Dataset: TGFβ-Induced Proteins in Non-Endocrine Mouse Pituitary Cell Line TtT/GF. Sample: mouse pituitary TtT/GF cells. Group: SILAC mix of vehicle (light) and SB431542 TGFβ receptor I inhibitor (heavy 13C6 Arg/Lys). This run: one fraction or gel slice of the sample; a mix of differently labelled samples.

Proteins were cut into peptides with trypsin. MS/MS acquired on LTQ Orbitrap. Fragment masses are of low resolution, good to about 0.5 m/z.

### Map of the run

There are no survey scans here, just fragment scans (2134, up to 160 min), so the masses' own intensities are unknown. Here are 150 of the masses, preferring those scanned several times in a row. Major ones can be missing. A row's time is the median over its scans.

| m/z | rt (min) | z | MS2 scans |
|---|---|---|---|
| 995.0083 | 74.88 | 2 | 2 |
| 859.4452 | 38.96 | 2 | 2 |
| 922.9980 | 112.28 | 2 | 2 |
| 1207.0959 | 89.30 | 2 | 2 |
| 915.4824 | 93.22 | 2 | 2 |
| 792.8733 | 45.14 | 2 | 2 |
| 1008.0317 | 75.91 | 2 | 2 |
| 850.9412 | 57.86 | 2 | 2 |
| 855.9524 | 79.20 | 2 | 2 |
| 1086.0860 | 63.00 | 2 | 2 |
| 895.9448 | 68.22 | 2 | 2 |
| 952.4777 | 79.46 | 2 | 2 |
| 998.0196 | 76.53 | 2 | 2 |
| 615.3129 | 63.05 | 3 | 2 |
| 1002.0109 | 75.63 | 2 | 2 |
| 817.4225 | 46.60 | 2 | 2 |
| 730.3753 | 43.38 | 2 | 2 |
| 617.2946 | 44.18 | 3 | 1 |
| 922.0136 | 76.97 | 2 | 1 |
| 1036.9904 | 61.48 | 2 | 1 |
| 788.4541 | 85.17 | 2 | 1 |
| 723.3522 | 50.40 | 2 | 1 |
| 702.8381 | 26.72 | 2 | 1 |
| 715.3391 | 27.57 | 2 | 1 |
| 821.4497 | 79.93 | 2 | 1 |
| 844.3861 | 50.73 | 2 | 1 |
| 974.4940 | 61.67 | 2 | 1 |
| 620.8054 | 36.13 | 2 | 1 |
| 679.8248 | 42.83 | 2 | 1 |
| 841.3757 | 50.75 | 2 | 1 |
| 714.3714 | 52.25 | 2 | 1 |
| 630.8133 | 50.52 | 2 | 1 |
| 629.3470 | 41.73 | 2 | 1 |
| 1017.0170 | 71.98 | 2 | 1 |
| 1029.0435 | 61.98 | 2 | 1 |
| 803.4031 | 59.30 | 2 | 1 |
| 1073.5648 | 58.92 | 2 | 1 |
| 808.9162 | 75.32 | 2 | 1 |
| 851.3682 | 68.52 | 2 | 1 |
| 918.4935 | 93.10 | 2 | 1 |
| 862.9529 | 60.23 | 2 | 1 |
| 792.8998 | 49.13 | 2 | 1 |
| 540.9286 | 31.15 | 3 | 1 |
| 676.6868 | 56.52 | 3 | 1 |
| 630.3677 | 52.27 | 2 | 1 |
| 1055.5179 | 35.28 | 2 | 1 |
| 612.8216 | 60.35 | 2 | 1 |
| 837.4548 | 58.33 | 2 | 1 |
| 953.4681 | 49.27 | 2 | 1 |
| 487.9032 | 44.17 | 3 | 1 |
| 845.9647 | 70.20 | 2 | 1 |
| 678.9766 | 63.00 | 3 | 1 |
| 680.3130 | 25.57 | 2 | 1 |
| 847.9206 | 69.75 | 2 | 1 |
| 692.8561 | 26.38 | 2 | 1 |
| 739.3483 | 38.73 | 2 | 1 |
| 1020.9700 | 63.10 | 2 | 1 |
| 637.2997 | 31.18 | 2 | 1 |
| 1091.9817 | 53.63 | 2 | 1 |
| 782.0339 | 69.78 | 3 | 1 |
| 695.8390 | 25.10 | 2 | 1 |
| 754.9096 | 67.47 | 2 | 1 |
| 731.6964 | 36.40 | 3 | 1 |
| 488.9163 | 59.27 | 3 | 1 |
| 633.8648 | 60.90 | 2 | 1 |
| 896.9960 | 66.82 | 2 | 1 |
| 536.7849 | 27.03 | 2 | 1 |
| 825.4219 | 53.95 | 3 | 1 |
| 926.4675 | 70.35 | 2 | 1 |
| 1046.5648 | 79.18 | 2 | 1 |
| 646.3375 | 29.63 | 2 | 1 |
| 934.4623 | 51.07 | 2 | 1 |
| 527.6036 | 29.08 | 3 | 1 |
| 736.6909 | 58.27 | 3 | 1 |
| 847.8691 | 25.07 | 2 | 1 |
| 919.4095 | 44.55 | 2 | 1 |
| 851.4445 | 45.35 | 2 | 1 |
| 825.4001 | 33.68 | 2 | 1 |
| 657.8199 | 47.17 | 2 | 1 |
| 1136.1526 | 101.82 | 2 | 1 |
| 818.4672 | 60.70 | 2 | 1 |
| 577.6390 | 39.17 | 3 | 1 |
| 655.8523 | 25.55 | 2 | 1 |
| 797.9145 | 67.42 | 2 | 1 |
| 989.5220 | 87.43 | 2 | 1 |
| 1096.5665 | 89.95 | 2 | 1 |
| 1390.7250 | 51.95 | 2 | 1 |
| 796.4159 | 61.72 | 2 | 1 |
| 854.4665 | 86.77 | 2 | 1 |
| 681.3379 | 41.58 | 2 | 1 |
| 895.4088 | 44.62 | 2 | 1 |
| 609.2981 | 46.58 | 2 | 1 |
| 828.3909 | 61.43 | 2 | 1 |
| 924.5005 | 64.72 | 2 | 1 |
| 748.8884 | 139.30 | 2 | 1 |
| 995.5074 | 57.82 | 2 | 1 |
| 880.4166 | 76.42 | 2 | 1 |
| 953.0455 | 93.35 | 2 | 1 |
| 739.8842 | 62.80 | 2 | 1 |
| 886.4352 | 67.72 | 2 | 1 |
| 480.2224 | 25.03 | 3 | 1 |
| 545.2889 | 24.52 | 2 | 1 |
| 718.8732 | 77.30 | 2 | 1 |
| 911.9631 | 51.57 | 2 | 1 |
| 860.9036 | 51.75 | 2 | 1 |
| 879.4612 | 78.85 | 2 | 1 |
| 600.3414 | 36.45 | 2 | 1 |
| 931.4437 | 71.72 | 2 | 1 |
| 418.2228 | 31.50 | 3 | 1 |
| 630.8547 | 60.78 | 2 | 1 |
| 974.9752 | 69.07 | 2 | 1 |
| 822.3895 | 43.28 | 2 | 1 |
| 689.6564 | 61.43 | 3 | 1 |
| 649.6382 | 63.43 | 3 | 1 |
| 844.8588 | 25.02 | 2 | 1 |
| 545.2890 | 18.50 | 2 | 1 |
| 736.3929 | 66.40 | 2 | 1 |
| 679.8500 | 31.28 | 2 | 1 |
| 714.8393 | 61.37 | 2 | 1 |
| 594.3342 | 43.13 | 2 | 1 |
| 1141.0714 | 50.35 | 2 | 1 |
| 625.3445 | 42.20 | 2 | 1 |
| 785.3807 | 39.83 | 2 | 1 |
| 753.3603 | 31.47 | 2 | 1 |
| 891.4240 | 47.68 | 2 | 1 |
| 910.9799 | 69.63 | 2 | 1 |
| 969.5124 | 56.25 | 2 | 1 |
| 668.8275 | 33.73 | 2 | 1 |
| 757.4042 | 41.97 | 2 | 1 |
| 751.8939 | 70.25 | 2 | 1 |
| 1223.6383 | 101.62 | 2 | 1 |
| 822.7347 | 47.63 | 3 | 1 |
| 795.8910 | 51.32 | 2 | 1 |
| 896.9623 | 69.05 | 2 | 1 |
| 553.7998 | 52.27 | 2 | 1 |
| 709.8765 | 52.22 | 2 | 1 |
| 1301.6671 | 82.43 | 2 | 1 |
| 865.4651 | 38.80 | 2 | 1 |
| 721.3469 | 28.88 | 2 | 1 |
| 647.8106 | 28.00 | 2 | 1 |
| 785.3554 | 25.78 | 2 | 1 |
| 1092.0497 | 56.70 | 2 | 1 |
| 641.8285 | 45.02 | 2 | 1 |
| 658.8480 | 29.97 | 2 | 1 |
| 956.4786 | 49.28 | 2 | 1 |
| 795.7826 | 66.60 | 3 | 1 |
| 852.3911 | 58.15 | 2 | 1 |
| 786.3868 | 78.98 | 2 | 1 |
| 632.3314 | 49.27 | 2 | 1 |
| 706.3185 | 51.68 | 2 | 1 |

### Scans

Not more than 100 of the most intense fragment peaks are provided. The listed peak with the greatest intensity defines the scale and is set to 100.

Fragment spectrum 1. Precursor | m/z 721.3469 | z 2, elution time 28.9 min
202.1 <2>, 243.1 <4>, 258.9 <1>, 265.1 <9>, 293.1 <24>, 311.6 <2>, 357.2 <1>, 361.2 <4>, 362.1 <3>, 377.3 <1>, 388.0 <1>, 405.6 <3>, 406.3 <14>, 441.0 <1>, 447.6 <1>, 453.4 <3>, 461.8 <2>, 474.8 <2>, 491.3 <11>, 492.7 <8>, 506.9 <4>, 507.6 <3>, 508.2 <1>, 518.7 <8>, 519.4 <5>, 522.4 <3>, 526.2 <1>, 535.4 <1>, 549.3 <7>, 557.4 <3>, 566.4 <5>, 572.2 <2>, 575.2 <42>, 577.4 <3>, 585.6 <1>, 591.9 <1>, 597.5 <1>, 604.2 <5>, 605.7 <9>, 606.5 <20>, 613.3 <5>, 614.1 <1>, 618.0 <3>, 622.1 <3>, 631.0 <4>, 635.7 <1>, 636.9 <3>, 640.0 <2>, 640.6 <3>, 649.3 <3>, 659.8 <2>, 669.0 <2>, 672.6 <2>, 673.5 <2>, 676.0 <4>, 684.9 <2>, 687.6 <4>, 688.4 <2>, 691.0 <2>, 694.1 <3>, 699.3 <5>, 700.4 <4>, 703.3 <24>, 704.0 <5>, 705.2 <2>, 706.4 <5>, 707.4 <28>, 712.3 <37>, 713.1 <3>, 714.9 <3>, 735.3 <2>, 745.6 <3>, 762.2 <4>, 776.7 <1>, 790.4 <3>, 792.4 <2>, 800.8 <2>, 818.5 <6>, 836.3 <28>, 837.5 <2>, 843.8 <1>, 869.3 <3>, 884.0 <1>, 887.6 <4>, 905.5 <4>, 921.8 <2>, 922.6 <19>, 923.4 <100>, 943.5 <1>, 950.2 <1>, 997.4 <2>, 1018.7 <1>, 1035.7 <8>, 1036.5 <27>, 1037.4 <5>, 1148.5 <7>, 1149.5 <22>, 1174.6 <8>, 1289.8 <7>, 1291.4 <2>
Annotated peaks: 549.3: y_5 | 707.4: y_7 | 923.4: y_9 | 1036.5: y_10 | 518.7: y_10++ | 1149.5: y_11 | 575.2: y_11++ | 640.0: y_12++ | 293.1: b_2 | 406.3: b_3 | 519.4: b_4 | 1174.6: b_11 | 1289.8: b_12 | 905.5: y_9-H2O | 265.1: a_2 | 491.3: a_4 | 922.6: a_9 | 606.5: b_5 or y_6 | 836.3: y_8 or b_7 | 712.3: precursor-H2O++
Plausible peptides:
* YELISETGGSHDK(+6) (0.99)

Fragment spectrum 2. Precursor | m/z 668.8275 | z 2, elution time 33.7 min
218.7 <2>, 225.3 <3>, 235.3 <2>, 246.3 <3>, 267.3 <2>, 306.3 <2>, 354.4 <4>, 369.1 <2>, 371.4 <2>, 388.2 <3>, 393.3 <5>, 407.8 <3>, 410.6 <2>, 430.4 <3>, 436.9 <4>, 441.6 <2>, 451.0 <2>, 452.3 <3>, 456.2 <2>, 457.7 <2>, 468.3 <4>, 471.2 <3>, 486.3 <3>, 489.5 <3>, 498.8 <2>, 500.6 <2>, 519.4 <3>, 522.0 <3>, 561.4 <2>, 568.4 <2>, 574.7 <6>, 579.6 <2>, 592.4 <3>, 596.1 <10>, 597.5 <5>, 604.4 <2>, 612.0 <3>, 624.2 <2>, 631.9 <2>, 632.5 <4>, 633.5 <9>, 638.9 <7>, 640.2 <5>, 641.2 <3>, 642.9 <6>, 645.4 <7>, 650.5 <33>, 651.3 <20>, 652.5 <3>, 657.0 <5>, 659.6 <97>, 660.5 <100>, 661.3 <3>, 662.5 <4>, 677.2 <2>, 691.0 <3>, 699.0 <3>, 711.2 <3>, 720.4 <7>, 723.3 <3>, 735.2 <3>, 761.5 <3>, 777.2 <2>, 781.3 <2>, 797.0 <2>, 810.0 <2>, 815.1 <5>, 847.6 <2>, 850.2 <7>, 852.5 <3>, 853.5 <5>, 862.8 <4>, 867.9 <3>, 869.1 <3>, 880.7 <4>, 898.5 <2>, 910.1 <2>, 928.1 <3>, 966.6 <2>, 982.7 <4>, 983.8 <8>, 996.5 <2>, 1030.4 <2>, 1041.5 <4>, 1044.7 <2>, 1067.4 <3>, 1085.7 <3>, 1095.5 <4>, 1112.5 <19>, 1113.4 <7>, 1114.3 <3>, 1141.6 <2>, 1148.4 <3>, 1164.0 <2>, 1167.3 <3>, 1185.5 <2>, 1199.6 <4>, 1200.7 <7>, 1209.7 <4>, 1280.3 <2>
Annotated peaks: 852.5: y_8 | 983.8: y_9 | 1112.5: y_10 | 1199.6: y_11 | 393.3: y_4-NH3 | 596.1: b_5-H2O | 1067.4: b_10-H2O | 659.6: precursor-H2O++ | 1113.4: y_10 M+1
Plausible peptides:
* HSEMEEAIGTVK(+6) (0.99)

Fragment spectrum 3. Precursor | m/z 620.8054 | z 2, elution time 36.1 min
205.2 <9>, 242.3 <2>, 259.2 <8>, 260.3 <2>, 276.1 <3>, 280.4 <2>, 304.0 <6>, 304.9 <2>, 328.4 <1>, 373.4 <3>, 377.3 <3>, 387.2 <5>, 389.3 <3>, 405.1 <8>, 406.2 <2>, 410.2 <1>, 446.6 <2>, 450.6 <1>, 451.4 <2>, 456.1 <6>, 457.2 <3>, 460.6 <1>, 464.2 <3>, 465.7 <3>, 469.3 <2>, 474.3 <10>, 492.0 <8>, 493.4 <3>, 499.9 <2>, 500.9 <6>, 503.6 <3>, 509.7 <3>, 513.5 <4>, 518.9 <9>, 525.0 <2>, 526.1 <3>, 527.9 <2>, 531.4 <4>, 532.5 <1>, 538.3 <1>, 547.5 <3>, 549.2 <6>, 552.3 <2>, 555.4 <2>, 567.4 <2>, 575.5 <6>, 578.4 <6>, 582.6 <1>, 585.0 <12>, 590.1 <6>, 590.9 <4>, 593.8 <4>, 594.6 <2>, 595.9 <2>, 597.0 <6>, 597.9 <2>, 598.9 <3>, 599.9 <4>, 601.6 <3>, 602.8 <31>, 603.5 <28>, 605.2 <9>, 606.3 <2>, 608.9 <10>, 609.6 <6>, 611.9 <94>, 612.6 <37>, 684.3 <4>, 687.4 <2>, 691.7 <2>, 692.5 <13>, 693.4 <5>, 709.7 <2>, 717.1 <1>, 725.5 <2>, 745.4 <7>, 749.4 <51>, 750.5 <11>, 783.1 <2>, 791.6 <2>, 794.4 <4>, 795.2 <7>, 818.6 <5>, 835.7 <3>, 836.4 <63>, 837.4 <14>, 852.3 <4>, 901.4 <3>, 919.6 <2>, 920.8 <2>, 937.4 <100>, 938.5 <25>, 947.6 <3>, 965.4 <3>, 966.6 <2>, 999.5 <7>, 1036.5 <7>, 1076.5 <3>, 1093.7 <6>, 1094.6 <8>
Annotated peaks: 389.3: y_3 | 605.2: y_5 | 692.5: y_6 | 749.4: y_7 | 836.4: y_8 | 937.4: y_9 | 1036.5: y_10 | 518.9: y_10++ | 1093.7: y_11 | 205.2: b_2 | 304.0: b_3 | 405.1: b_4 | 549.2: b_6 | 852.3: b_9 | 965.4: b_10 | 1094.6: b_11 | 387.2: b_4-H2O | 474.3: b_5-H2O | 947.6: b_10-H2O | 377.3: a_4 | 464.2: a_5 | 611.9: precursor-H2O++ | 406.2: b_4 M+1 | 606.3: y_5 M+1 | 693.4: y_6 M+1 | 750.5: y_7 M+1 | 837.4: y_8 M+1 | 938.5: y_9 M+1
Plausible peptides:
* FGVTSGSSELEK (0.99)

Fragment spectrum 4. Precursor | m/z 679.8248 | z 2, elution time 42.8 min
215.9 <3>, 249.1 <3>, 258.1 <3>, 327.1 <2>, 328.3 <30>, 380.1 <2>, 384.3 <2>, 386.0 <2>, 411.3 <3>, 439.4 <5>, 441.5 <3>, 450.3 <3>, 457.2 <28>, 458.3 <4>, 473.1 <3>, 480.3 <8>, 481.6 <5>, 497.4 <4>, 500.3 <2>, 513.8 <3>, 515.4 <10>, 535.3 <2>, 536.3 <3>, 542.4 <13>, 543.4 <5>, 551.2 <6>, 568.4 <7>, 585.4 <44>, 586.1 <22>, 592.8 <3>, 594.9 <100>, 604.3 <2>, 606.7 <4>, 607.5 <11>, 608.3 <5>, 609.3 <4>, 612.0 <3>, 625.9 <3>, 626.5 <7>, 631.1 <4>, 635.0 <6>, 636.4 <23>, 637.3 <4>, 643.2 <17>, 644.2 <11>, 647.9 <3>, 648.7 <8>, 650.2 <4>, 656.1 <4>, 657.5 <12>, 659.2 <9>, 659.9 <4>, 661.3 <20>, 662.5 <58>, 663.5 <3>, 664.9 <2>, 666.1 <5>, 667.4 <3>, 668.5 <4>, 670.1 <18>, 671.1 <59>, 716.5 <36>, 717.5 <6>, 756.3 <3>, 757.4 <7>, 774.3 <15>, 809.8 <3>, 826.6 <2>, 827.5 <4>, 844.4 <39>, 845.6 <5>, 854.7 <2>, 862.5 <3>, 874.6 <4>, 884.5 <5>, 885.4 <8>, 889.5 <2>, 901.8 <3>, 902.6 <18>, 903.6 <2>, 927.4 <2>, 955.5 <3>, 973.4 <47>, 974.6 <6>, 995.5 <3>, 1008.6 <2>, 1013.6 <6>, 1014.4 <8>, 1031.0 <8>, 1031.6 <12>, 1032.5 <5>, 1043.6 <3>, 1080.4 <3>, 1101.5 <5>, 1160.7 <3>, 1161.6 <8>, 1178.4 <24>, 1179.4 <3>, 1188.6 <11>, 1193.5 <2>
Annotated peaks: 328.3: y_2 | 457.2: y_3 | 585.4: y_4 | 716.5: y_5 | 844.4: y_6 | 973.4: y_7 | 1101.5: y_8 | 1188.6: y_9 | 594.9: y_9++ | 258.1: b_3 | 515.4: b_5 | 643.2: b_6 | 774.3: b_7 | 902.6: b_8 | 1031.6: b_9 | 1178.4: b_10 | 955.5: y_7-H2O | 542.4: y_8-H2O++ | 756.3: b_7-H2O | 757.4: b_7-NH3 | 884.5: b_8-H2O | 885.4: b_8-NH3 | 1013.6: b_9-H2O | 1014.4: b_9-NH3 | 1161.6: b_10-NH3 | 671.1: precursor-H2O++ | 458.3: y_3 M+1 | 717.5: y_5 M+1 | 845.6: y_6 M+1 | 903.6: b_8 M+1 | 1032.5: b_9 M+1 | 1179.4: b_10 M+1
Plausible peptides:
* GISQEQMQEFR(+6) (0.99)

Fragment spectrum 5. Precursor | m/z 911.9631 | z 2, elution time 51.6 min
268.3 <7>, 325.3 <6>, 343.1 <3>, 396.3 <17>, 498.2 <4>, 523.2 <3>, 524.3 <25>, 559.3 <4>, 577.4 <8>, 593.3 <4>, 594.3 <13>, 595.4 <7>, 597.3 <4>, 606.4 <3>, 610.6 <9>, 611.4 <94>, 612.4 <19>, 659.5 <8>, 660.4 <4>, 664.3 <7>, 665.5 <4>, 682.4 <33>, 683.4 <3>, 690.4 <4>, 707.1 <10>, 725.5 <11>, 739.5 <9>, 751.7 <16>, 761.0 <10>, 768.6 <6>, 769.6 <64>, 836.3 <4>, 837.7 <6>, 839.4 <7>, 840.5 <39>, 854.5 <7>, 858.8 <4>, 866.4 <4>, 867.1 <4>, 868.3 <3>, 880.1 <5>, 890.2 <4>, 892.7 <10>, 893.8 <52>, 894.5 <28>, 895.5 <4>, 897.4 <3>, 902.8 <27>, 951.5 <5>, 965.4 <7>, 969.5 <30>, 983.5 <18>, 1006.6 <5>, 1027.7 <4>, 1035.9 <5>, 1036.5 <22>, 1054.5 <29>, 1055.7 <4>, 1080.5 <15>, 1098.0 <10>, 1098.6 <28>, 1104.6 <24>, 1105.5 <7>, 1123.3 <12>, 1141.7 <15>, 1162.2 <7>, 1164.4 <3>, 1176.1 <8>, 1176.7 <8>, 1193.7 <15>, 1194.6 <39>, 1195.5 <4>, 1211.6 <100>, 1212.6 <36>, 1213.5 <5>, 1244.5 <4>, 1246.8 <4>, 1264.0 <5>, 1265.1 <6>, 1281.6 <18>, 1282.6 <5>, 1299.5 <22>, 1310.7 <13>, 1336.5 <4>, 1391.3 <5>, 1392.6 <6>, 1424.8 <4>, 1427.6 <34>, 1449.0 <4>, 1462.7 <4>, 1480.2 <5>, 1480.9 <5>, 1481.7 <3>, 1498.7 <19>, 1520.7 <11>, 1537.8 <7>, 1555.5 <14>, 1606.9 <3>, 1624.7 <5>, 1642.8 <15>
Annotated peaks: 268.3: y_2 | 325.3: y_3 | 396.3: y_4 | 524.3: y_5 | 611.4: y_6 | 682.4: y_7 | 769.6: y_8 | 840.5: y_9 | 969.5: y_10 | 1098.6: y_11 | 1211.6: y_12 | 606.4: y_12++ | 1310.7: y_13 | 1520.7: y_15 | 761.0: y_15++ | 725.5: b_7 | 854.5: b_8 | 983.5: b_9 | 1054.5: b_10 | 1141.7: b_11 | 1299.5: b_13 | 1427.6: b_14 | 1498.7: b_15 | 1555.5: b_16 | 1642.8: b_17 | 593.3: y_6-H2O | 664.3: y_7-H2O | 951.5: y_10-H2O | 1080.5: y_11-H2O | 1193.7: y_12-H2O | 965.4: b_9-H2O | 1036.5: b_10-H2O | 1281.6: b_13-H2O | 1480.9: b_15-H2O | 1537.8: b_16-H2O | 1624.7: b_17-H2O | 594.3: b_6-H2O or y_6-NH3 | 1194.6: b_12-H2O or y_12-NH3 | 902.8: precursor-H2O++ | 683.4: y_7 M+1 | 1055.7: b_10 M+1
Plausible peptides:
* TSNPLVLEEASASQAGSR(+6) (0.99)

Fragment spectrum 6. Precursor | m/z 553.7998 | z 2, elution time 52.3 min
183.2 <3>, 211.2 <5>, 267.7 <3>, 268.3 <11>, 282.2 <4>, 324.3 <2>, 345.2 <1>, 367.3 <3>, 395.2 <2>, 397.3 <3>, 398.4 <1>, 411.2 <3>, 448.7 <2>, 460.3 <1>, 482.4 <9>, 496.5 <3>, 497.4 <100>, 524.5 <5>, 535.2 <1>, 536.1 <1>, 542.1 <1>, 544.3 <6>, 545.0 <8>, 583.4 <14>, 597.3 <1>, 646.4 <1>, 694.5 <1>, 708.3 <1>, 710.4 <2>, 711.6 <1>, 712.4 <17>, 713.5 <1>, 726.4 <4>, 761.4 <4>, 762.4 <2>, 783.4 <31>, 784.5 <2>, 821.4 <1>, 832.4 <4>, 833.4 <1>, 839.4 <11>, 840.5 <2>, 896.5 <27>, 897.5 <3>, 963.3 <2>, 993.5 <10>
Annotated peaks: 268.3: y_2 | 397.3: y_3 | 583.4: y_4 | 712.4: y_5 | 783.4: y_6 | 896.5: y_7 | 993.5: y_8 | 497.4: y_8++ | 211.2: b_2 | 395.2: b_4 | 524.5: b_5 | 839.4: b_7 | 183.2: a_2 | 367.3: a_4 | 496.5: a_5 | 545.0: precursor-H2O++ | 398.4: y_3 M+1 | 713.5: y_5 M+1 | 784.5: y_6 M+1 | 840.5: b_7 M+1 | 897.5: y_7 M+1
Plausible peptides:
* IPLAEWESR(+6) (0.99)

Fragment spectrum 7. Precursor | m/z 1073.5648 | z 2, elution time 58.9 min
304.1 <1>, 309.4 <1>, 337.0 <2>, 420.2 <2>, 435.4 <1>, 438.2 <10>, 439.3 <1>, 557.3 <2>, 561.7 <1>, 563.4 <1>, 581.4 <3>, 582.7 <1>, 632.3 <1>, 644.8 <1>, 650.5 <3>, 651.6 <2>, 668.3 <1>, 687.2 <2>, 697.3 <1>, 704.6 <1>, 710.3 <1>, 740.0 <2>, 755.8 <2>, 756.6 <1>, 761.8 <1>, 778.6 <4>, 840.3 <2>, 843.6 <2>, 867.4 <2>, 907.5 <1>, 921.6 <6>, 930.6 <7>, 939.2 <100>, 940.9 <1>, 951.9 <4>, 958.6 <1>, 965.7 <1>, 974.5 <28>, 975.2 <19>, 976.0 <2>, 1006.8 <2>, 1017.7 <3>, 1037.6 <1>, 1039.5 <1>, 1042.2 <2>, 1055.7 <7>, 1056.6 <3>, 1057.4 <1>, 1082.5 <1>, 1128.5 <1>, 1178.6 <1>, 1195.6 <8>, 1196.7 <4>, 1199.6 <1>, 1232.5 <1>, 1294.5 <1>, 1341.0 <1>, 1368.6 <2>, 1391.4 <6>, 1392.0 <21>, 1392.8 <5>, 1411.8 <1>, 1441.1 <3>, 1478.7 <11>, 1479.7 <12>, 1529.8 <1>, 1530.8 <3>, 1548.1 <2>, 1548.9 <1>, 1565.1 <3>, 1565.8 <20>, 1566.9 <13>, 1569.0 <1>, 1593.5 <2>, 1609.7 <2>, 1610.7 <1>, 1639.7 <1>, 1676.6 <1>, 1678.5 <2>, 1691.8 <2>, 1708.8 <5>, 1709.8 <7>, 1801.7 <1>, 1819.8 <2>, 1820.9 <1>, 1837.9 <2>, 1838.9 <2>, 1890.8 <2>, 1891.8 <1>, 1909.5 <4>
Annotated peaks: 438.2: y_4 | 778.6: y_7 | 1195.6: y_10 | 1392.0: y_12 | 1478.7: y_13 | 740.0: y_13++ | 1565.8: y_14 | 939.2: y_17++ | 974.5: y_18++ | 581.4: b_6 | 1368.6: b_13 | 1609.7: b_15 | 1708.8: b_16 | 1017.7: y_9-H2O | 1479.7: b_14-NH3 | 1819.8: b_17-H2O | 439.3: y_4 M+1 | 1196.7: y_10 M+1 | 1566.9: y_14 M+1 | 1610.7: b_15 M+1
Plausible peptides:
* VVAPTISSPVC(cam)QEQLVEAGR(+6) (0.99)

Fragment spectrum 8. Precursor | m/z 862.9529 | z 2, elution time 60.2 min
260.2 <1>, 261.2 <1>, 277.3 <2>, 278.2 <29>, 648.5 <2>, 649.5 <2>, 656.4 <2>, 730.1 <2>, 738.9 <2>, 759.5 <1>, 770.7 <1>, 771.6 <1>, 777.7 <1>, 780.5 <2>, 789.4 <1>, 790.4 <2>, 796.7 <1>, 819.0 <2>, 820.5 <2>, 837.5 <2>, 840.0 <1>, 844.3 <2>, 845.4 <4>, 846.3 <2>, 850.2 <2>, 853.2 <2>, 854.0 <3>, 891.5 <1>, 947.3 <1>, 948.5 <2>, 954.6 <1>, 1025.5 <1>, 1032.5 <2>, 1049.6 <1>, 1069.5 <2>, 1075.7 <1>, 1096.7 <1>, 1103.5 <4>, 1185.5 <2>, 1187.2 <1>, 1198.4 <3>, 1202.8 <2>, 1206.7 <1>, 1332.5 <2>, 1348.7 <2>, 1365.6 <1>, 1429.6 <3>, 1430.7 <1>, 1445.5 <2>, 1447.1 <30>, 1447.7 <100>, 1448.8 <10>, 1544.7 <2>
Annotated peaks: 278.2: y_2 | 656.4: y_5 | 1103.5: y_9 | 1202.8: y_10 | 1069.5: b_9 | 1447.7: b_12 | 1544.7: b_13 | 1185.5: y_10-NH3 | 1348.7: y_11-NH3 | 780.5: y_13-H2O++ | 1429.6: b_12-H2O | 854.0: precursor-H2O++ | 1448.8: b_12 M+1
Plausible peptides:
* FLVYVANFDEK(+6)DPR(+6) (0.99)

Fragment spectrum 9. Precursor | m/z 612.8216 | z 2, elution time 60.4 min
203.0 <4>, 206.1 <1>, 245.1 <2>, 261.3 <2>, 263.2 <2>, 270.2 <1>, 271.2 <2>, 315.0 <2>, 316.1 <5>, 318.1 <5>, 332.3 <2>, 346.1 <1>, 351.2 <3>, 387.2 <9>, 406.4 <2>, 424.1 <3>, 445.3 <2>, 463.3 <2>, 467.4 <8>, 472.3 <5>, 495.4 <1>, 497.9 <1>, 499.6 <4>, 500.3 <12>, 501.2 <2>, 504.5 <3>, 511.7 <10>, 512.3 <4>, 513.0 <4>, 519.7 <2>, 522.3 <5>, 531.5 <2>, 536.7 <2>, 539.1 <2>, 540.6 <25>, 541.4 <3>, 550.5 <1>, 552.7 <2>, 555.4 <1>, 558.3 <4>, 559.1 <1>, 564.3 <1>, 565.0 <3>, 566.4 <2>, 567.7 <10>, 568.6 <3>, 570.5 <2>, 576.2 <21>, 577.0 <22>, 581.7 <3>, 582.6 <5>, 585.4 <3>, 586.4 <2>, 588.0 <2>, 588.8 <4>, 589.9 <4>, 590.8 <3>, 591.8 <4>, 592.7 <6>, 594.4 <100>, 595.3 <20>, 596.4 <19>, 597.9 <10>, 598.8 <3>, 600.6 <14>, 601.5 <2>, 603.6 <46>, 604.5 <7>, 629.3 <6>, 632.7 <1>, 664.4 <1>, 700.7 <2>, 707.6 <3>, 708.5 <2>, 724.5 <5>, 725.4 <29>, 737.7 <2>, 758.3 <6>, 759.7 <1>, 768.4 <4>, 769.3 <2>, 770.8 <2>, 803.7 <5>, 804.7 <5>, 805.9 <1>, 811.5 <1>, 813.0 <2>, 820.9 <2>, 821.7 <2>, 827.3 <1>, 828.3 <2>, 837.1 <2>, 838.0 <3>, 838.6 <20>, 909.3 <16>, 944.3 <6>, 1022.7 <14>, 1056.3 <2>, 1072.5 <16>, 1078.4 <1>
Annotated peaks: 467.4: y_3 | 725.4: y_5 | 838.6: y_6 | 909.3: y_7 | 1022.7: y_8 | 511.7: y_8++ | 203.0: b_2 | 316.1: b_3 | 387.2: b_4 | 500.3: b_5 | 629.3: b_6 | 758.3: b_7 | 944.3: b_8 | 1072.5: b_9 | 603.6: precursor-H2O++ | 501.2: b_5 M+1
Plausible peptides:
* AMLAIEEWQK(+6) (0.99)

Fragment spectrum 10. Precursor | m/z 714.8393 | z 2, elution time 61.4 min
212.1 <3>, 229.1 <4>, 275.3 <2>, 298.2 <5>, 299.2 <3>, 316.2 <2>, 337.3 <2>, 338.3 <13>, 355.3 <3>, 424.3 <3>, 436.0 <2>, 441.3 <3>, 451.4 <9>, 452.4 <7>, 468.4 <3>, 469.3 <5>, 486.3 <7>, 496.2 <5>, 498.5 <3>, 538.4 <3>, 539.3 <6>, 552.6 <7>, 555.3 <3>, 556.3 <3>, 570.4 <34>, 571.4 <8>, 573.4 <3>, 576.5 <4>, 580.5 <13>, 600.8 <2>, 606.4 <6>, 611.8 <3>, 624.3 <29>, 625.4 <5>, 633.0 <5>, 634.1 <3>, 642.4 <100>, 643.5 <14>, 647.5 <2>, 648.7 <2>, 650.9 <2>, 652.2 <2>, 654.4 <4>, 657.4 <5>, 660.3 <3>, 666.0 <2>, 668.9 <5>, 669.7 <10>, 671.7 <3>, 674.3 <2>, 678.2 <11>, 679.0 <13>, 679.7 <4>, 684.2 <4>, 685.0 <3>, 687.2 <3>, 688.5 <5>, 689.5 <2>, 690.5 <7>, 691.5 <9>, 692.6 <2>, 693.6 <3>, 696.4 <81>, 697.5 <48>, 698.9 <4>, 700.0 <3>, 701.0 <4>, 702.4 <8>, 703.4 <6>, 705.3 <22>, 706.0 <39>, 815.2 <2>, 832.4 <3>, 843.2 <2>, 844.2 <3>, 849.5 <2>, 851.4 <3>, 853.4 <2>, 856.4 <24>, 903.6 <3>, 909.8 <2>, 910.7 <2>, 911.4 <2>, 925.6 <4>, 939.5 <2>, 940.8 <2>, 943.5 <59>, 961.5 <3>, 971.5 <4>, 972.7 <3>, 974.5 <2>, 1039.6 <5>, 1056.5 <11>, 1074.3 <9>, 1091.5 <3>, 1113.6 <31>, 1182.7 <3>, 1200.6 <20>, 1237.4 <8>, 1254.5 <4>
Annotated peaks: 338.3: y_2 | 451.4: y_3 | 580.5: y_4 | 856.4: y_6 | 943.5: y_7 | 1056.5: y_8 | 1113.6: y_9 | 1200.6: y_10 | 229.1: b_2 | 316.2: b_3 | 486.3: b_5 | 573.4: b_6 | 849.5: b_8 | 1091.5: b_10 | 1254.5: b_11 | 1182.7: y_10-H2O | 212.1: b_2-NH3 | 298.2: b_3-H2O | 555.3: b_6-H2O | 556.3: b_6-NH3 | 702.4: b_7-H2O | 832.4: b_8-NH3 | 961.5: b_9-NH3 | 1074.3: b_10-NH3 | 706.0: precursor-H2O++
Plausible peptides:
* NNSGLSFEELYR (0.99)

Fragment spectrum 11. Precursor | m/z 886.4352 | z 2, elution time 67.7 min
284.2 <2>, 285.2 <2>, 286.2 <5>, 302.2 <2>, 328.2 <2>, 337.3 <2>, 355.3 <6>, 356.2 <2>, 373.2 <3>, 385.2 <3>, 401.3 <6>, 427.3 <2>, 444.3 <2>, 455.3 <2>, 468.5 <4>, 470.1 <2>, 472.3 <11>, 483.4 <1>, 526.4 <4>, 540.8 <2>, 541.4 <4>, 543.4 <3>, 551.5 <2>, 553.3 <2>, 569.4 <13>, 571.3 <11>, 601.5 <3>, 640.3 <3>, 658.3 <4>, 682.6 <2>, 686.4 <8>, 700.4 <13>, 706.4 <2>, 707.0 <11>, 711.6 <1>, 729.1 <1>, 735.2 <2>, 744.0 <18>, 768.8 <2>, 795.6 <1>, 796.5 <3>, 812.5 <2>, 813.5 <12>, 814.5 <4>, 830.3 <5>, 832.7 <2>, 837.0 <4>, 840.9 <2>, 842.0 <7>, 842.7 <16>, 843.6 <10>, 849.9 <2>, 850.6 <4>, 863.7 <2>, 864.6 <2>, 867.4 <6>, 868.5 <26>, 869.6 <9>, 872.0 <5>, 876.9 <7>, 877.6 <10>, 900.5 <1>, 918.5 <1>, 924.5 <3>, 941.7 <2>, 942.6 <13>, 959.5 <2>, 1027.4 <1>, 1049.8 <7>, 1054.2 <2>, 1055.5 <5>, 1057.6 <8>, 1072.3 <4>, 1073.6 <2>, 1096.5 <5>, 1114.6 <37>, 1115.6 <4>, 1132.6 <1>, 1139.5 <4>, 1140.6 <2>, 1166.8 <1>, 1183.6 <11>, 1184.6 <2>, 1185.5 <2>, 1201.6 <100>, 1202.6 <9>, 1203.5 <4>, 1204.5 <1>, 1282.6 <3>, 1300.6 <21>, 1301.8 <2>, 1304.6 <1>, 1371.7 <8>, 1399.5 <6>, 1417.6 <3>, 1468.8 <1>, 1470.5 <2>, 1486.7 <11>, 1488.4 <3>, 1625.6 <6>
Annotated peaks: 284.2: y_2 | 355.3: y_3 | 569.4: y_5 | 700.4: y_6 | 813.5: y_7 | 942.6: y_8 | 1057.6: y_9 | 1114.6: y_10 | 1201.6: y_11 | 601.5: y_11++ | 1300.6: y_12 | 1371.7: y_13 | 686.4: y_13++ | 1486.7: y_14 | 744.0: y_14++ | 837.0: y_15++ | 286.2: b_2 | 401.3: b_3 | 472.3: b_4 | 571.3: b_5 | 658.3: b_6 | 830.3: b_8 | 959.5: b_9 | 1203.5: b_11 | 1304.6: b_12 | 1417.6: b_13 | 796.5: y_7-NH3 | 924.5: y_8-H2O | 1096.5: y_10-H2O | 1183.6: y_11-H2O | 1282.6: y_12-H2O | 553.3: b_5-H2O | 640.3: b_6-H2O | 1185.5: b_11-H2O | 373.2: a_3 | 444.3: a_4 | 543.4: a_5 | 877.6: precursor-H2O++ | 356.2: y_3 M+1 | 814.5: y_7 M+1 | 1115.6: y_10 M+1 | 1202.6: y_11 M+1 | 1204.5: b_11 M+1 | 1301.8: y_12 M+1
Plausible peptides:
* VWDAVSGDELMTLAHK (0.99)

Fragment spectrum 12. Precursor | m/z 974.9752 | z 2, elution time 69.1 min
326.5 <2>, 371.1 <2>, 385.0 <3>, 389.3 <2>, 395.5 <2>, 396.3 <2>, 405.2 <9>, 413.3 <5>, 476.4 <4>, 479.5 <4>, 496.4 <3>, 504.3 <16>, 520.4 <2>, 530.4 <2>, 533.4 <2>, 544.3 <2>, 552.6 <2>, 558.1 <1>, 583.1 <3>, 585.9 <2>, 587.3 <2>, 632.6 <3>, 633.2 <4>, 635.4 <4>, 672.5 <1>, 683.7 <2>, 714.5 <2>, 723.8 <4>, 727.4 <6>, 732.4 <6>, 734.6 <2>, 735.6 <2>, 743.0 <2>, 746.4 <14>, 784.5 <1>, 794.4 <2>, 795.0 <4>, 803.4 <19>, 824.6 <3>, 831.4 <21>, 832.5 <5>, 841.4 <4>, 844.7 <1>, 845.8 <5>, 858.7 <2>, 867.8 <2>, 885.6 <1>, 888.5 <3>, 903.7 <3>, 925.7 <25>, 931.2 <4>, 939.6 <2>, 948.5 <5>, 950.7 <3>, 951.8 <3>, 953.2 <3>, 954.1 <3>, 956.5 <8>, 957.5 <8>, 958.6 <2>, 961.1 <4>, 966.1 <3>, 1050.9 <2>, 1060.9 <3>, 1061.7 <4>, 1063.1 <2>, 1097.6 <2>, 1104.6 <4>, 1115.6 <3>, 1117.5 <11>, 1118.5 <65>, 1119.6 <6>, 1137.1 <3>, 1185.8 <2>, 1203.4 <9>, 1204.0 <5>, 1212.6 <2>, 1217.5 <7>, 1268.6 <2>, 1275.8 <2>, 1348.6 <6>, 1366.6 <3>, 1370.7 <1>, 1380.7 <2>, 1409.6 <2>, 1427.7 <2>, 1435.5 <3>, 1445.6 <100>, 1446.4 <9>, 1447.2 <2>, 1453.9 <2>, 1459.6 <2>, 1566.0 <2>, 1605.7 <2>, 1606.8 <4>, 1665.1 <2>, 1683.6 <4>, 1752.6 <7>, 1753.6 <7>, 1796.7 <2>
Annotated peaks: 496.4: y_4 | 746.4: y_6 | 1061.7: y_9 | 1118.5: y_10 | 1217.5: y_11 | 1445.6: y_13 | 925.7: y_16++ | 504.3: b_4 | 732.4: b_6 | 831.4: b_7 | 888.5: b_8 | 1104.6: b_10 | 1203.4: b_11 | 1366.6: b_12 | 1683.6: b_15 | 1796.7: b_16 | 956.5: y_8-H2O | 1427.7: y_13-H2O | 1435.5: b_13-H2O | 476.4: a_4 | 803.4: a_7 or y_14++ | 966.1: precursor-H2O++ | 832.5: b_7 M+1 | 1119.6: y_10 M+1 | 1446.4: y_13 M+1
Plausible peptides:
* VPFC(cam)PMVGSEVYSTEIK(+6) (0.99)

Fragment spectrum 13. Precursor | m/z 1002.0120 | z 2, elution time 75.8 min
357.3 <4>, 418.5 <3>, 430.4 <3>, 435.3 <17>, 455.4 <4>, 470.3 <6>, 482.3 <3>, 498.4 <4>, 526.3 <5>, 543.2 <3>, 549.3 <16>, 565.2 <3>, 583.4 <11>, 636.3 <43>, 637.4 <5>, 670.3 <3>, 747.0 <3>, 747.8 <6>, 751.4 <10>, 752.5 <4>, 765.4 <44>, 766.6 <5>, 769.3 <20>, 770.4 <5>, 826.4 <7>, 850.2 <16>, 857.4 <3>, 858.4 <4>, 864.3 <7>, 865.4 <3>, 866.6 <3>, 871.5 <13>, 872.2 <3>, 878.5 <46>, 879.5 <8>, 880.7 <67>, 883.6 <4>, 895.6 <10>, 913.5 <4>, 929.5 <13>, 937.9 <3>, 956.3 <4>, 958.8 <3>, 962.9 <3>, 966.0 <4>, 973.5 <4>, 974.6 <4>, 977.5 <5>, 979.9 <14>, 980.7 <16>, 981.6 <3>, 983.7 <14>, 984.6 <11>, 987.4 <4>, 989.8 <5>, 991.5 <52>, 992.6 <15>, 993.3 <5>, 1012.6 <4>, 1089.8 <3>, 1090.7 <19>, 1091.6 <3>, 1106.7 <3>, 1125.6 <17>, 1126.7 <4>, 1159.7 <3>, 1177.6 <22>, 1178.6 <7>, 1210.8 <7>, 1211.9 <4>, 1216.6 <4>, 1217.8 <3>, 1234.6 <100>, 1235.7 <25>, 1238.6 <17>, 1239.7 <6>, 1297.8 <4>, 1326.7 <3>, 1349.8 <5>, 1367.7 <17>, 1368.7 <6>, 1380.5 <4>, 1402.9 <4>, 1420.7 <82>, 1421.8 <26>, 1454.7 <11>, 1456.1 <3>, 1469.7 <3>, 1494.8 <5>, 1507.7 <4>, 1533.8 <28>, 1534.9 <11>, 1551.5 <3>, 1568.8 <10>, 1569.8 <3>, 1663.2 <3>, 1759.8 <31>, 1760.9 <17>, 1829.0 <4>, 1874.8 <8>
Annotated peaks: 435.3: y_3 | 549.3: y_4 | 636.3: y_5 | 765.4: y_6 | 878.5: y_7 | 991.5: y_8 | 1090.7: y_9 | 1177.6: y_10 | 1234.6: y_11 | 1420.7: y_12 | 1533.8: y_13 | 1759.8: y_15 | 880.7: y_15++ | 1874.8: y_16 | 470.3: b_4 | 583.4: b_5 | 769.3: b_6 | 826.4: b_7 | 913.5: b_8 | 1012.6: b_9 | 1125.6: b_10 | 1238.6: b_11 | 1367.7: b_12 | 1454.7: b_13 | 1568.8: b_14 | 1829.0: b_16 | 973.5: y_8-H2O | 1159.7: y_10-H2O | 1216.6: y_11-H2O | 871.5: y_15-H2O++ | 565.2: b_5-H2O | 751.4: b_6-H2O | 895.6: b_8-H2O | 1349.8: b_12-H2O | 637.4: y_5 M+1 | 766.6: y_6 M+1 | 770.4: b_6 M+1 | 879.5: y_7 M+1 | 992.6: y_8 M+1 | 1091.6: y_9 M+1 | 1126.7: b_10 M+1 | 1178.6: y_10 M+1 | 1217.8: y_11-H2O M+1 | 1235.7: y_11 M+1 | 1239.7: b_11 M+1 | 1368.7: b_12 M+1 | 1421.8: y_12 M+1 | 1534.9: y_13 M+1 | 1569.8: b_14 M+1 | 1760.9: y_15 M+1
Plausible peptides:
* KDPELWGSVLLESNPYR (0.99)

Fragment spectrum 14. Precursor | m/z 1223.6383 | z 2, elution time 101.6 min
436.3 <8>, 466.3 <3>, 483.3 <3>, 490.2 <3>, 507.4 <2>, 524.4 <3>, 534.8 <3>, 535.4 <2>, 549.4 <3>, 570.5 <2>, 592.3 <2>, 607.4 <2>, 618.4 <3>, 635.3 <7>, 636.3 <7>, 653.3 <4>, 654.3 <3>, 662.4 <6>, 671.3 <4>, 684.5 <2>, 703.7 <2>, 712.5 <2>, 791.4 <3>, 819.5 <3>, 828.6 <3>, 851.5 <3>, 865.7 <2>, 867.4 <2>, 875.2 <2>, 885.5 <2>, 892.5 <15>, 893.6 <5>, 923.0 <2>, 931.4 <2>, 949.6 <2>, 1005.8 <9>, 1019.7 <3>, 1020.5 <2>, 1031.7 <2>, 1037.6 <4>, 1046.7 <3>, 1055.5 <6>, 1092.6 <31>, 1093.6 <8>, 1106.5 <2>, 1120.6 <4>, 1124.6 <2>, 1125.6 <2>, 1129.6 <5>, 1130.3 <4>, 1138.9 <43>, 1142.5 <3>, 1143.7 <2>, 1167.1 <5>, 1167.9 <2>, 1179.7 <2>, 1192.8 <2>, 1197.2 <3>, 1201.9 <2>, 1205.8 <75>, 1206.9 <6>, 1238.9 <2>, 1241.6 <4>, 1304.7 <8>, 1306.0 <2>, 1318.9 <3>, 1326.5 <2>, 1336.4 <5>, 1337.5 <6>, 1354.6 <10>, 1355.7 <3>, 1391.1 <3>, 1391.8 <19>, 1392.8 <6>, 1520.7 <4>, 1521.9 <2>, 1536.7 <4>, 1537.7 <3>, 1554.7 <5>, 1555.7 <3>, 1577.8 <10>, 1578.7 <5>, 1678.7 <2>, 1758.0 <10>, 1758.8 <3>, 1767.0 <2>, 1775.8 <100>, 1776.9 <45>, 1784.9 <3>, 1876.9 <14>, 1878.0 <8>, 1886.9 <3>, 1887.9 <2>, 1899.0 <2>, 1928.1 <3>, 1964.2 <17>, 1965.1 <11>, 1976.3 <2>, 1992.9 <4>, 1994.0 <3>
Annotated peaks: 436.3: y_4 | 549.4: y_5 | 662.4: y_6 | 791.4: y_7 | 892.5: y_8 | 1005.8: y_9 | 1092.6: y_10 | 1205.8: y_11 | 1304.7: y_12 | 1391.8: y_13 | 1520.7: y_14 | 1577.8: y_15 | 1775.8: y_17 | 1876.9: y_18 | 1964.2: y_19 | 1046.7: y_20++ | 1138.9: y_22++ | 1167.1: y_23++ | 483.3: b_5 | 671.3: b_7 | 1055.5: b_11 | 1142.5: b_12 | 1241.6: b_13 | 1354.6: b_14 | 1554.7: b_16 | 1784.9: b_18 | 1758.0: y_17-H2O | 466.3: b_5-NH3 | 653.3: b_7-H2O | 851.5: b_9-H2O | 1124.6: b_12-H2O | 1536.7: b_16-H2O | 893.6: y_8 M+1 | 1093.6: y_10 M+1 | 1143.7: b_12 M+1 | 1206.9: y_11 M+1 | 1355.7: b_14 M+1 | 1392.8: y_13 M+1 | 1521.9: y_14 M+1 | 1555.7: b_16 M+1 | 1578.7: y_15 M+1 | 1776.9: y_17 M+1 | 1878.0: y_18 M+1 | 1965.1: y_19 M+1
Plausible peptides:
* LGPSQSTPTGESVISITELISAMK (0.99)

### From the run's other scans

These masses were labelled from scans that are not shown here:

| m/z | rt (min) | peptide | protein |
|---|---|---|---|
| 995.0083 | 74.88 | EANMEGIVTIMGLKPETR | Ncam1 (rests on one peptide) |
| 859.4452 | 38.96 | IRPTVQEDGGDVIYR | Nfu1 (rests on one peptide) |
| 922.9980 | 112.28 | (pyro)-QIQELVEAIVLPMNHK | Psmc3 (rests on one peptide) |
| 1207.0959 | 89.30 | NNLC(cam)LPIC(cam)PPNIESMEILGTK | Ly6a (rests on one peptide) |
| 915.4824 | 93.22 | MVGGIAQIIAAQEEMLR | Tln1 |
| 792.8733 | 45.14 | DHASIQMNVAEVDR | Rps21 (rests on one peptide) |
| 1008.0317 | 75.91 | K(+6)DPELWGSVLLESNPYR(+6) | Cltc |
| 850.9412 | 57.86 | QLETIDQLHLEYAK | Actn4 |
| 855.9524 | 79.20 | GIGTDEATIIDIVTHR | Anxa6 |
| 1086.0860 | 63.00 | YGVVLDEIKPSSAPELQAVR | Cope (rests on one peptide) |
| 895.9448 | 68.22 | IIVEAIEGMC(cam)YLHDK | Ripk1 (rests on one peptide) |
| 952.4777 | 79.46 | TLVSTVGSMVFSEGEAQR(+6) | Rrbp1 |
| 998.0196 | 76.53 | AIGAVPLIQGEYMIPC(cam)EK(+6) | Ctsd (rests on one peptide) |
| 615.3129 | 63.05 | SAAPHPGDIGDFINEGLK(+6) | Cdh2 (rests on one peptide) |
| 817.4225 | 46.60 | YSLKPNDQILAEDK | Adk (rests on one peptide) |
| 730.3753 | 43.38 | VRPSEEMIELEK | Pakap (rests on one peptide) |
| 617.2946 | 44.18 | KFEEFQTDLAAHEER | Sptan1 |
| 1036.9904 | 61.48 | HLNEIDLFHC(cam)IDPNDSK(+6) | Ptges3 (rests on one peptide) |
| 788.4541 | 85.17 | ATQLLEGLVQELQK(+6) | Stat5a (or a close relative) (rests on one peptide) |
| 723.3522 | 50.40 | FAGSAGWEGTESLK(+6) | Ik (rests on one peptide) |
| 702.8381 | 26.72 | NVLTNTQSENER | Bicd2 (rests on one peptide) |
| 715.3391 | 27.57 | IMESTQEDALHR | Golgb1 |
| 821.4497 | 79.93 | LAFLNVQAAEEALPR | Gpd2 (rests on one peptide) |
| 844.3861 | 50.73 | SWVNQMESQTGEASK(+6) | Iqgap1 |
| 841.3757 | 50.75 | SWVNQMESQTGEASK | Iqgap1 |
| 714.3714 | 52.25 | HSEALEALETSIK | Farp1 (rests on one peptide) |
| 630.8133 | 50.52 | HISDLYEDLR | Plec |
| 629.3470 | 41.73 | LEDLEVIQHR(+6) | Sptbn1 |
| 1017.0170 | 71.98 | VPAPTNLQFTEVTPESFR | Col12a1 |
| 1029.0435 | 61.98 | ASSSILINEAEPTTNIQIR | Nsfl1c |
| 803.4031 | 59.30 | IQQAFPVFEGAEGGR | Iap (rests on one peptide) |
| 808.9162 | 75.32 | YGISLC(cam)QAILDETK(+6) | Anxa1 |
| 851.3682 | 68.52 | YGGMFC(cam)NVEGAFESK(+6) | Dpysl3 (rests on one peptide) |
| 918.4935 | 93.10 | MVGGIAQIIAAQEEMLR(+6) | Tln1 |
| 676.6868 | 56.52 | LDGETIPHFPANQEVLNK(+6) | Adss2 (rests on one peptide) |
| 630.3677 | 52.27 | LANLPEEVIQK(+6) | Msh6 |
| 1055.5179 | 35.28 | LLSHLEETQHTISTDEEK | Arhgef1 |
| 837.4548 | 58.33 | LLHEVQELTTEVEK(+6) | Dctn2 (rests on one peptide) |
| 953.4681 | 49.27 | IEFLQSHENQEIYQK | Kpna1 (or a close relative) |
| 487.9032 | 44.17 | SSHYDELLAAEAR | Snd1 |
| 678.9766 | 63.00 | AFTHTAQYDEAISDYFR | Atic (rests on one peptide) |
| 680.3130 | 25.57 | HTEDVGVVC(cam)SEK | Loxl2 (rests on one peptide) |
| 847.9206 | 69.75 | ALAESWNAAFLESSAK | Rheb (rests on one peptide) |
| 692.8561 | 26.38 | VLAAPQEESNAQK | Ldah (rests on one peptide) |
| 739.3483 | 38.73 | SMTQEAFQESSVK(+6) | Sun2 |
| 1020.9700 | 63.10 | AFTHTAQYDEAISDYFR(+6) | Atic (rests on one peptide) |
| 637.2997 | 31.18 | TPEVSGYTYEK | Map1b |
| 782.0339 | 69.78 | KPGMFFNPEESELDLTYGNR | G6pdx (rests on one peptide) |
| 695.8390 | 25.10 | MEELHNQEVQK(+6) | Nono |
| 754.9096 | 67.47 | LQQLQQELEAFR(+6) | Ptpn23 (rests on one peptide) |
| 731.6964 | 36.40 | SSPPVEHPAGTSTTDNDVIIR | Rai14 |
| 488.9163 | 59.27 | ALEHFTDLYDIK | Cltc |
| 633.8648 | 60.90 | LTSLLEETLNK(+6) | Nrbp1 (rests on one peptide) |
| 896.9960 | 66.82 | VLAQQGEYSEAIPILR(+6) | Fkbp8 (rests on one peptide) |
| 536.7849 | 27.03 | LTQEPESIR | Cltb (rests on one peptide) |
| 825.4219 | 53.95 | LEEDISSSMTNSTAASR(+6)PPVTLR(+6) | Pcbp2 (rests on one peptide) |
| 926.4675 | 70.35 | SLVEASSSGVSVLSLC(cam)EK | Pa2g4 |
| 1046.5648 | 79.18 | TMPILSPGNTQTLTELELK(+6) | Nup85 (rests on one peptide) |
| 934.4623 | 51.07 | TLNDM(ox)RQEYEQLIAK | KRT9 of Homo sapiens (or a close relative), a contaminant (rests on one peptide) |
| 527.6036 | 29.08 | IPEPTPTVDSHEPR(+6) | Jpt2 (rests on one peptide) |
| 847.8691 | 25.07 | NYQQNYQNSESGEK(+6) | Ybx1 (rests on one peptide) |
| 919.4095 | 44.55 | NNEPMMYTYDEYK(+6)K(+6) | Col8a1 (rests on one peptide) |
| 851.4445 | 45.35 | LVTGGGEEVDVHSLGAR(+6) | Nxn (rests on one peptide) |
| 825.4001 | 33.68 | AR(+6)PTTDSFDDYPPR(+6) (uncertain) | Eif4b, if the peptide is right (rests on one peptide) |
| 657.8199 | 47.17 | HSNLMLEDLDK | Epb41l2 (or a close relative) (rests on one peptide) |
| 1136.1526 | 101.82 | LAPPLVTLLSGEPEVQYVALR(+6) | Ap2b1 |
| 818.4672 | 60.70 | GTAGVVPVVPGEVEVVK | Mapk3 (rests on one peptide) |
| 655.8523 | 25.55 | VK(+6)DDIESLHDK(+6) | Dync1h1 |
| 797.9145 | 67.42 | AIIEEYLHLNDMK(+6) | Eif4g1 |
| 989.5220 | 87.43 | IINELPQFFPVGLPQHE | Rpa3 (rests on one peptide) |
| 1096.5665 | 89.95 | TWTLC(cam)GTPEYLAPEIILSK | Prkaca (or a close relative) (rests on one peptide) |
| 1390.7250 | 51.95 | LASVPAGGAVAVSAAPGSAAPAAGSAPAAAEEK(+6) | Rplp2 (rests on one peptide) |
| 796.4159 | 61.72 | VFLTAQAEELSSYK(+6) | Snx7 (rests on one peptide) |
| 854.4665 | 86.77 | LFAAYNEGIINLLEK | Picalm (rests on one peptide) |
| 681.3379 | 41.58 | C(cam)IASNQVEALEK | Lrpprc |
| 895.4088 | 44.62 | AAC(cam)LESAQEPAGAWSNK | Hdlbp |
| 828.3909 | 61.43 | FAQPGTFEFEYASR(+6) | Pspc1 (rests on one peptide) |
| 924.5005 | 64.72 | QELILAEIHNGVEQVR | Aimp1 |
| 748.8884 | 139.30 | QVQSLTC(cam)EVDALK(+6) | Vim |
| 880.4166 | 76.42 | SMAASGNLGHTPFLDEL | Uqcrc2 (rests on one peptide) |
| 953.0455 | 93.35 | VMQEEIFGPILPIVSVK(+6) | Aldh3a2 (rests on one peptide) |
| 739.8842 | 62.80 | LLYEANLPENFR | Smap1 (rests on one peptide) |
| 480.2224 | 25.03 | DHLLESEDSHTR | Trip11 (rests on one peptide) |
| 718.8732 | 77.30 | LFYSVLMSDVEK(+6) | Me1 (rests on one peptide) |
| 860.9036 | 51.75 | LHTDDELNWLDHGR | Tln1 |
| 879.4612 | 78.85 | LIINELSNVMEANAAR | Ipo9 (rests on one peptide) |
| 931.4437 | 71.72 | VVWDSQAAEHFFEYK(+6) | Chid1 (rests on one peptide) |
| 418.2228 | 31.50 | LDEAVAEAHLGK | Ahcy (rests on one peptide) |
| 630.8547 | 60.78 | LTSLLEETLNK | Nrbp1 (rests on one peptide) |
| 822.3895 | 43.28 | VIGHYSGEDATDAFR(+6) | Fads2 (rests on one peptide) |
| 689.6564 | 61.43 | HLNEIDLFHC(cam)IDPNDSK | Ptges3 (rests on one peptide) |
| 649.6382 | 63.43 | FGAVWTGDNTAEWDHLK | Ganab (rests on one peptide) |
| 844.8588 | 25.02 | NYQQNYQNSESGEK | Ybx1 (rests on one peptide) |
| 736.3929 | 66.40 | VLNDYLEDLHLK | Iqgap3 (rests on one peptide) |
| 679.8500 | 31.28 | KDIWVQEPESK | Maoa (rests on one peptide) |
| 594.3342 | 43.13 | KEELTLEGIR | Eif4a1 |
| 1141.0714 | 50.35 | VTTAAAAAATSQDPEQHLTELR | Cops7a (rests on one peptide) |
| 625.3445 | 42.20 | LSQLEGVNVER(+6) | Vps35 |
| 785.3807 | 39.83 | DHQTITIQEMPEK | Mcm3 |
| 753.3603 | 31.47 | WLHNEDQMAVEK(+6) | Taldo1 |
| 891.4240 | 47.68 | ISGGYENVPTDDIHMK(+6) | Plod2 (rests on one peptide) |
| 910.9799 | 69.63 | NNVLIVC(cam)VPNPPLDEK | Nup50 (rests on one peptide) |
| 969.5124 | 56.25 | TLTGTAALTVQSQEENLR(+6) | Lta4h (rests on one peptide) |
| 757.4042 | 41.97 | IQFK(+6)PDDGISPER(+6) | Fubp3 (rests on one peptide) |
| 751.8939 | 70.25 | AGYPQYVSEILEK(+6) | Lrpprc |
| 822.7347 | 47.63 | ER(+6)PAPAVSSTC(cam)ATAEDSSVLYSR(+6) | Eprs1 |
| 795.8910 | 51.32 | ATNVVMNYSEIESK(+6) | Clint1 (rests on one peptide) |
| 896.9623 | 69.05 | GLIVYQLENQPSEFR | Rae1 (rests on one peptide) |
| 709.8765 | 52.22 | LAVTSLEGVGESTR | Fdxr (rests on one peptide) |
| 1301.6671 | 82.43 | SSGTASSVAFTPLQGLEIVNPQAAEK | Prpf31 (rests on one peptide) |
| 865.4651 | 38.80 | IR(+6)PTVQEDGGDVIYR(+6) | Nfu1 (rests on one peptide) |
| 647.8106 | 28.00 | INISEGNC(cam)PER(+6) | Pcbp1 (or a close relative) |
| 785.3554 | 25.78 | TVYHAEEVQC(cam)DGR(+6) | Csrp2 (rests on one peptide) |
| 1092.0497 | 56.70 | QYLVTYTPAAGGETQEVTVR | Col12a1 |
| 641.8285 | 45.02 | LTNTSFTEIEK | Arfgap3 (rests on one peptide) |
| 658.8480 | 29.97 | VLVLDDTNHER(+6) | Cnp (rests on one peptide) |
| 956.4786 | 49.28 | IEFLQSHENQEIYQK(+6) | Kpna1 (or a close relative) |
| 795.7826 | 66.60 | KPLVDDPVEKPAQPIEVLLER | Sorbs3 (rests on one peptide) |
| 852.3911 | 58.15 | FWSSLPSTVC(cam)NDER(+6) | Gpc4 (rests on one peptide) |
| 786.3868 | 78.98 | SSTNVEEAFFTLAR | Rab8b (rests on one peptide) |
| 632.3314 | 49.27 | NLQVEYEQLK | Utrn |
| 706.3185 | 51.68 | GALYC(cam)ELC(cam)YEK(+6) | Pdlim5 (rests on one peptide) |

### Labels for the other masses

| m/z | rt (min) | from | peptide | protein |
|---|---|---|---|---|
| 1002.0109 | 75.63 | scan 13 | KDPELWGSVLLESNPYR | Cltc |
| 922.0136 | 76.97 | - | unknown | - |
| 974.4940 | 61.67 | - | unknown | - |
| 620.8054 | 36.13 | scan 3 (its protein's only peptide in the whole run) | FGVTSGSSELEK | Commd7 (rests on one peptide) |
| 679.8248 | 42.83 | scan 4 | GISQEQMQEFR(+6) | Actn4 |
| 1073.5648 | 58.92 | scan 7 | VVAPTISSPVC(cam)QEQLVEAGR(+6) | Tln1 |
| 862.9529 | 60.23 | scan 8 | FLVYVANFDEK(+6)DPR(+6) | Gdi2 |
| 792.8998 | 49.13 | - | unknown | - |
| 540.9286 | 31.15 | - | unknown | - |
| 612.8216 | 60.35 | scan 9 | AMLAIEEWQK(+6) | Ehbp1l1 |
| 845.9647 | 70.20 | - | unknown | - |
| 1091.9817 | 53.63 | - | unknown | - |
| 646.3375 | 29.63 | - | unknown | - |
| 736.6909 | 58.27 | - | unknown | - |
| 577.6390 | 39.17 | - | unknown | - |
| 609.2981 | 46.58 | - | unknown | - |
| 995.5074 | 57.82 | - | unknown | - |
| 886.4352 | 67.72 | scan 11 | VWDAVSGDELMTLAHK | Strap |
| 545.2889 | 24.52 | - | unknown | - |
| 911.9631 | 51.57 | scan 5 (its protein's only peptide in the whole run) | TSNPLVLEEASASQAGSR(+6) | Abcf3 (rests on one peptide) |
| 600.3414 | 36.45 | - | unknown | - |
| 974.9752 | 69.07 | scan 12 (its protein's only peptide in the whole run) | VPFC(cam)PMVGSEVYSTEIK(+6) | Ruvbl1 (rests on one peptide) |
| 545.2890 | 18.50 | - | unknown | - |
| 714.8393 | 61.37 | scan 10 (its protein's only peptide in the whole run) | NNSGLSFEELYR | Cul3 (rests on one peptide) |
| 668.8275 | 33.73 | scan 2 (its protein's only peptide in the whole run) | HSEMEEAIGTVK(+6) | Cdc42bpb (rests on one peptide) |
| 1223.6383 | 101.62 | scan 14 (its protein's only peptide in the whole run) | LGPSQSTPTGESVISITELISAMK | Letm1 (rests on one peptide) |
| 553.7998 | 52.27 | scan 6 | IPLAEWESR(+6) | Uqcrc1 |
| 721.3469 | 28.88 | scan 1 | YELISETGGSHDK(+6) | Ilf3 (or a close relative) |

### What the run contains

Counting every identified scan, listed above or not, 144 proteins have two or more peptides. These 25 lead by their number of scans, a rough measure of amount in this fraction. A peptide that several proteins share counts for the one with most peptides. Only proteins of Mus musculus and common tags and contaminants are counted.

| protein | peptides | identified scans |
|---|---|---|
| Actin, cytoplasmic 2 (Actg1, P63260) (or a close relative) | 4 | 187 |
| Vimentin (Vim, P20152) | 2 | 32 |
| Talin-1 (Tln1, P26039) | 7 | 19 |
| Bifunctional glutamate/proline--tRNA ligase (Eprs1, Q8CGC7) | 7 | 16 |
| Plectin (Plec, Q9QXS1) | 7 | 15 |
| Spectrin beta chain, non-erythrocytic 1 (Sptbn1, Q62261) | 7 | 14 |
| Alpha-actinin-4 (Actn4, P57780) | 6 | 12 |
| Endoplasmic reticulum chaperone BiP (Hspa5, P20029) | 5 | 12 |
| Fibronectin (Fn1, P11276) | 6 | 11 |
| Heat shock protein HSP 90-beta (Hsp90ab1, P11499) | 4 | 10 |
| Cofilin-1 (Cfl1, P18760) | 3 | 9 |
| Gelsolin (Gsn, P13020) | 3 | 8 |
| Elongation factor 1-alpha 1 (Eef1a1, P10126) | 2 | 8 |
| Clathrin heavy chain 1 (Cltc, Q68FD5) | 2 | 8 |
| Spectrin alpha chain, non-erythrocytic 1 (Sptan1, P16546) | 5 | 7 |
| Filamin-B (Flnb, Q80X90) | 4 | 7 |
| Cysteine--tRNA ligase, cytoplasmic (Cars1, Q9ER72) | 4 | 7 |
| Prelamin-A/C (Lmna, P48678) | 3 | 7 |
| Splicing factor, proline- and glutamine-rich (Sfpq, Q8VIJ6) | 3 | 7 |
| Ankycorbin (Rai14, Q9EP71) | 4 | 6 |
| Rho-associated protein kinase 2 (Rock2, P70336) | 4 | 6 |
| Actin, alpha skeletal muscle (Acta1, P68134) (or a close relative) | 3 | 6 |
| Collagen alpha-1(XII) chain (Col12a1, Q60847) | 3 | 6 |
| Cytoplasmic dynein 1 heavy chain 1 (Dync1h1, Q9JHU4) | 3 | 6 |
| Nestin (Nes, Q6P5H2) | 3 | 6 |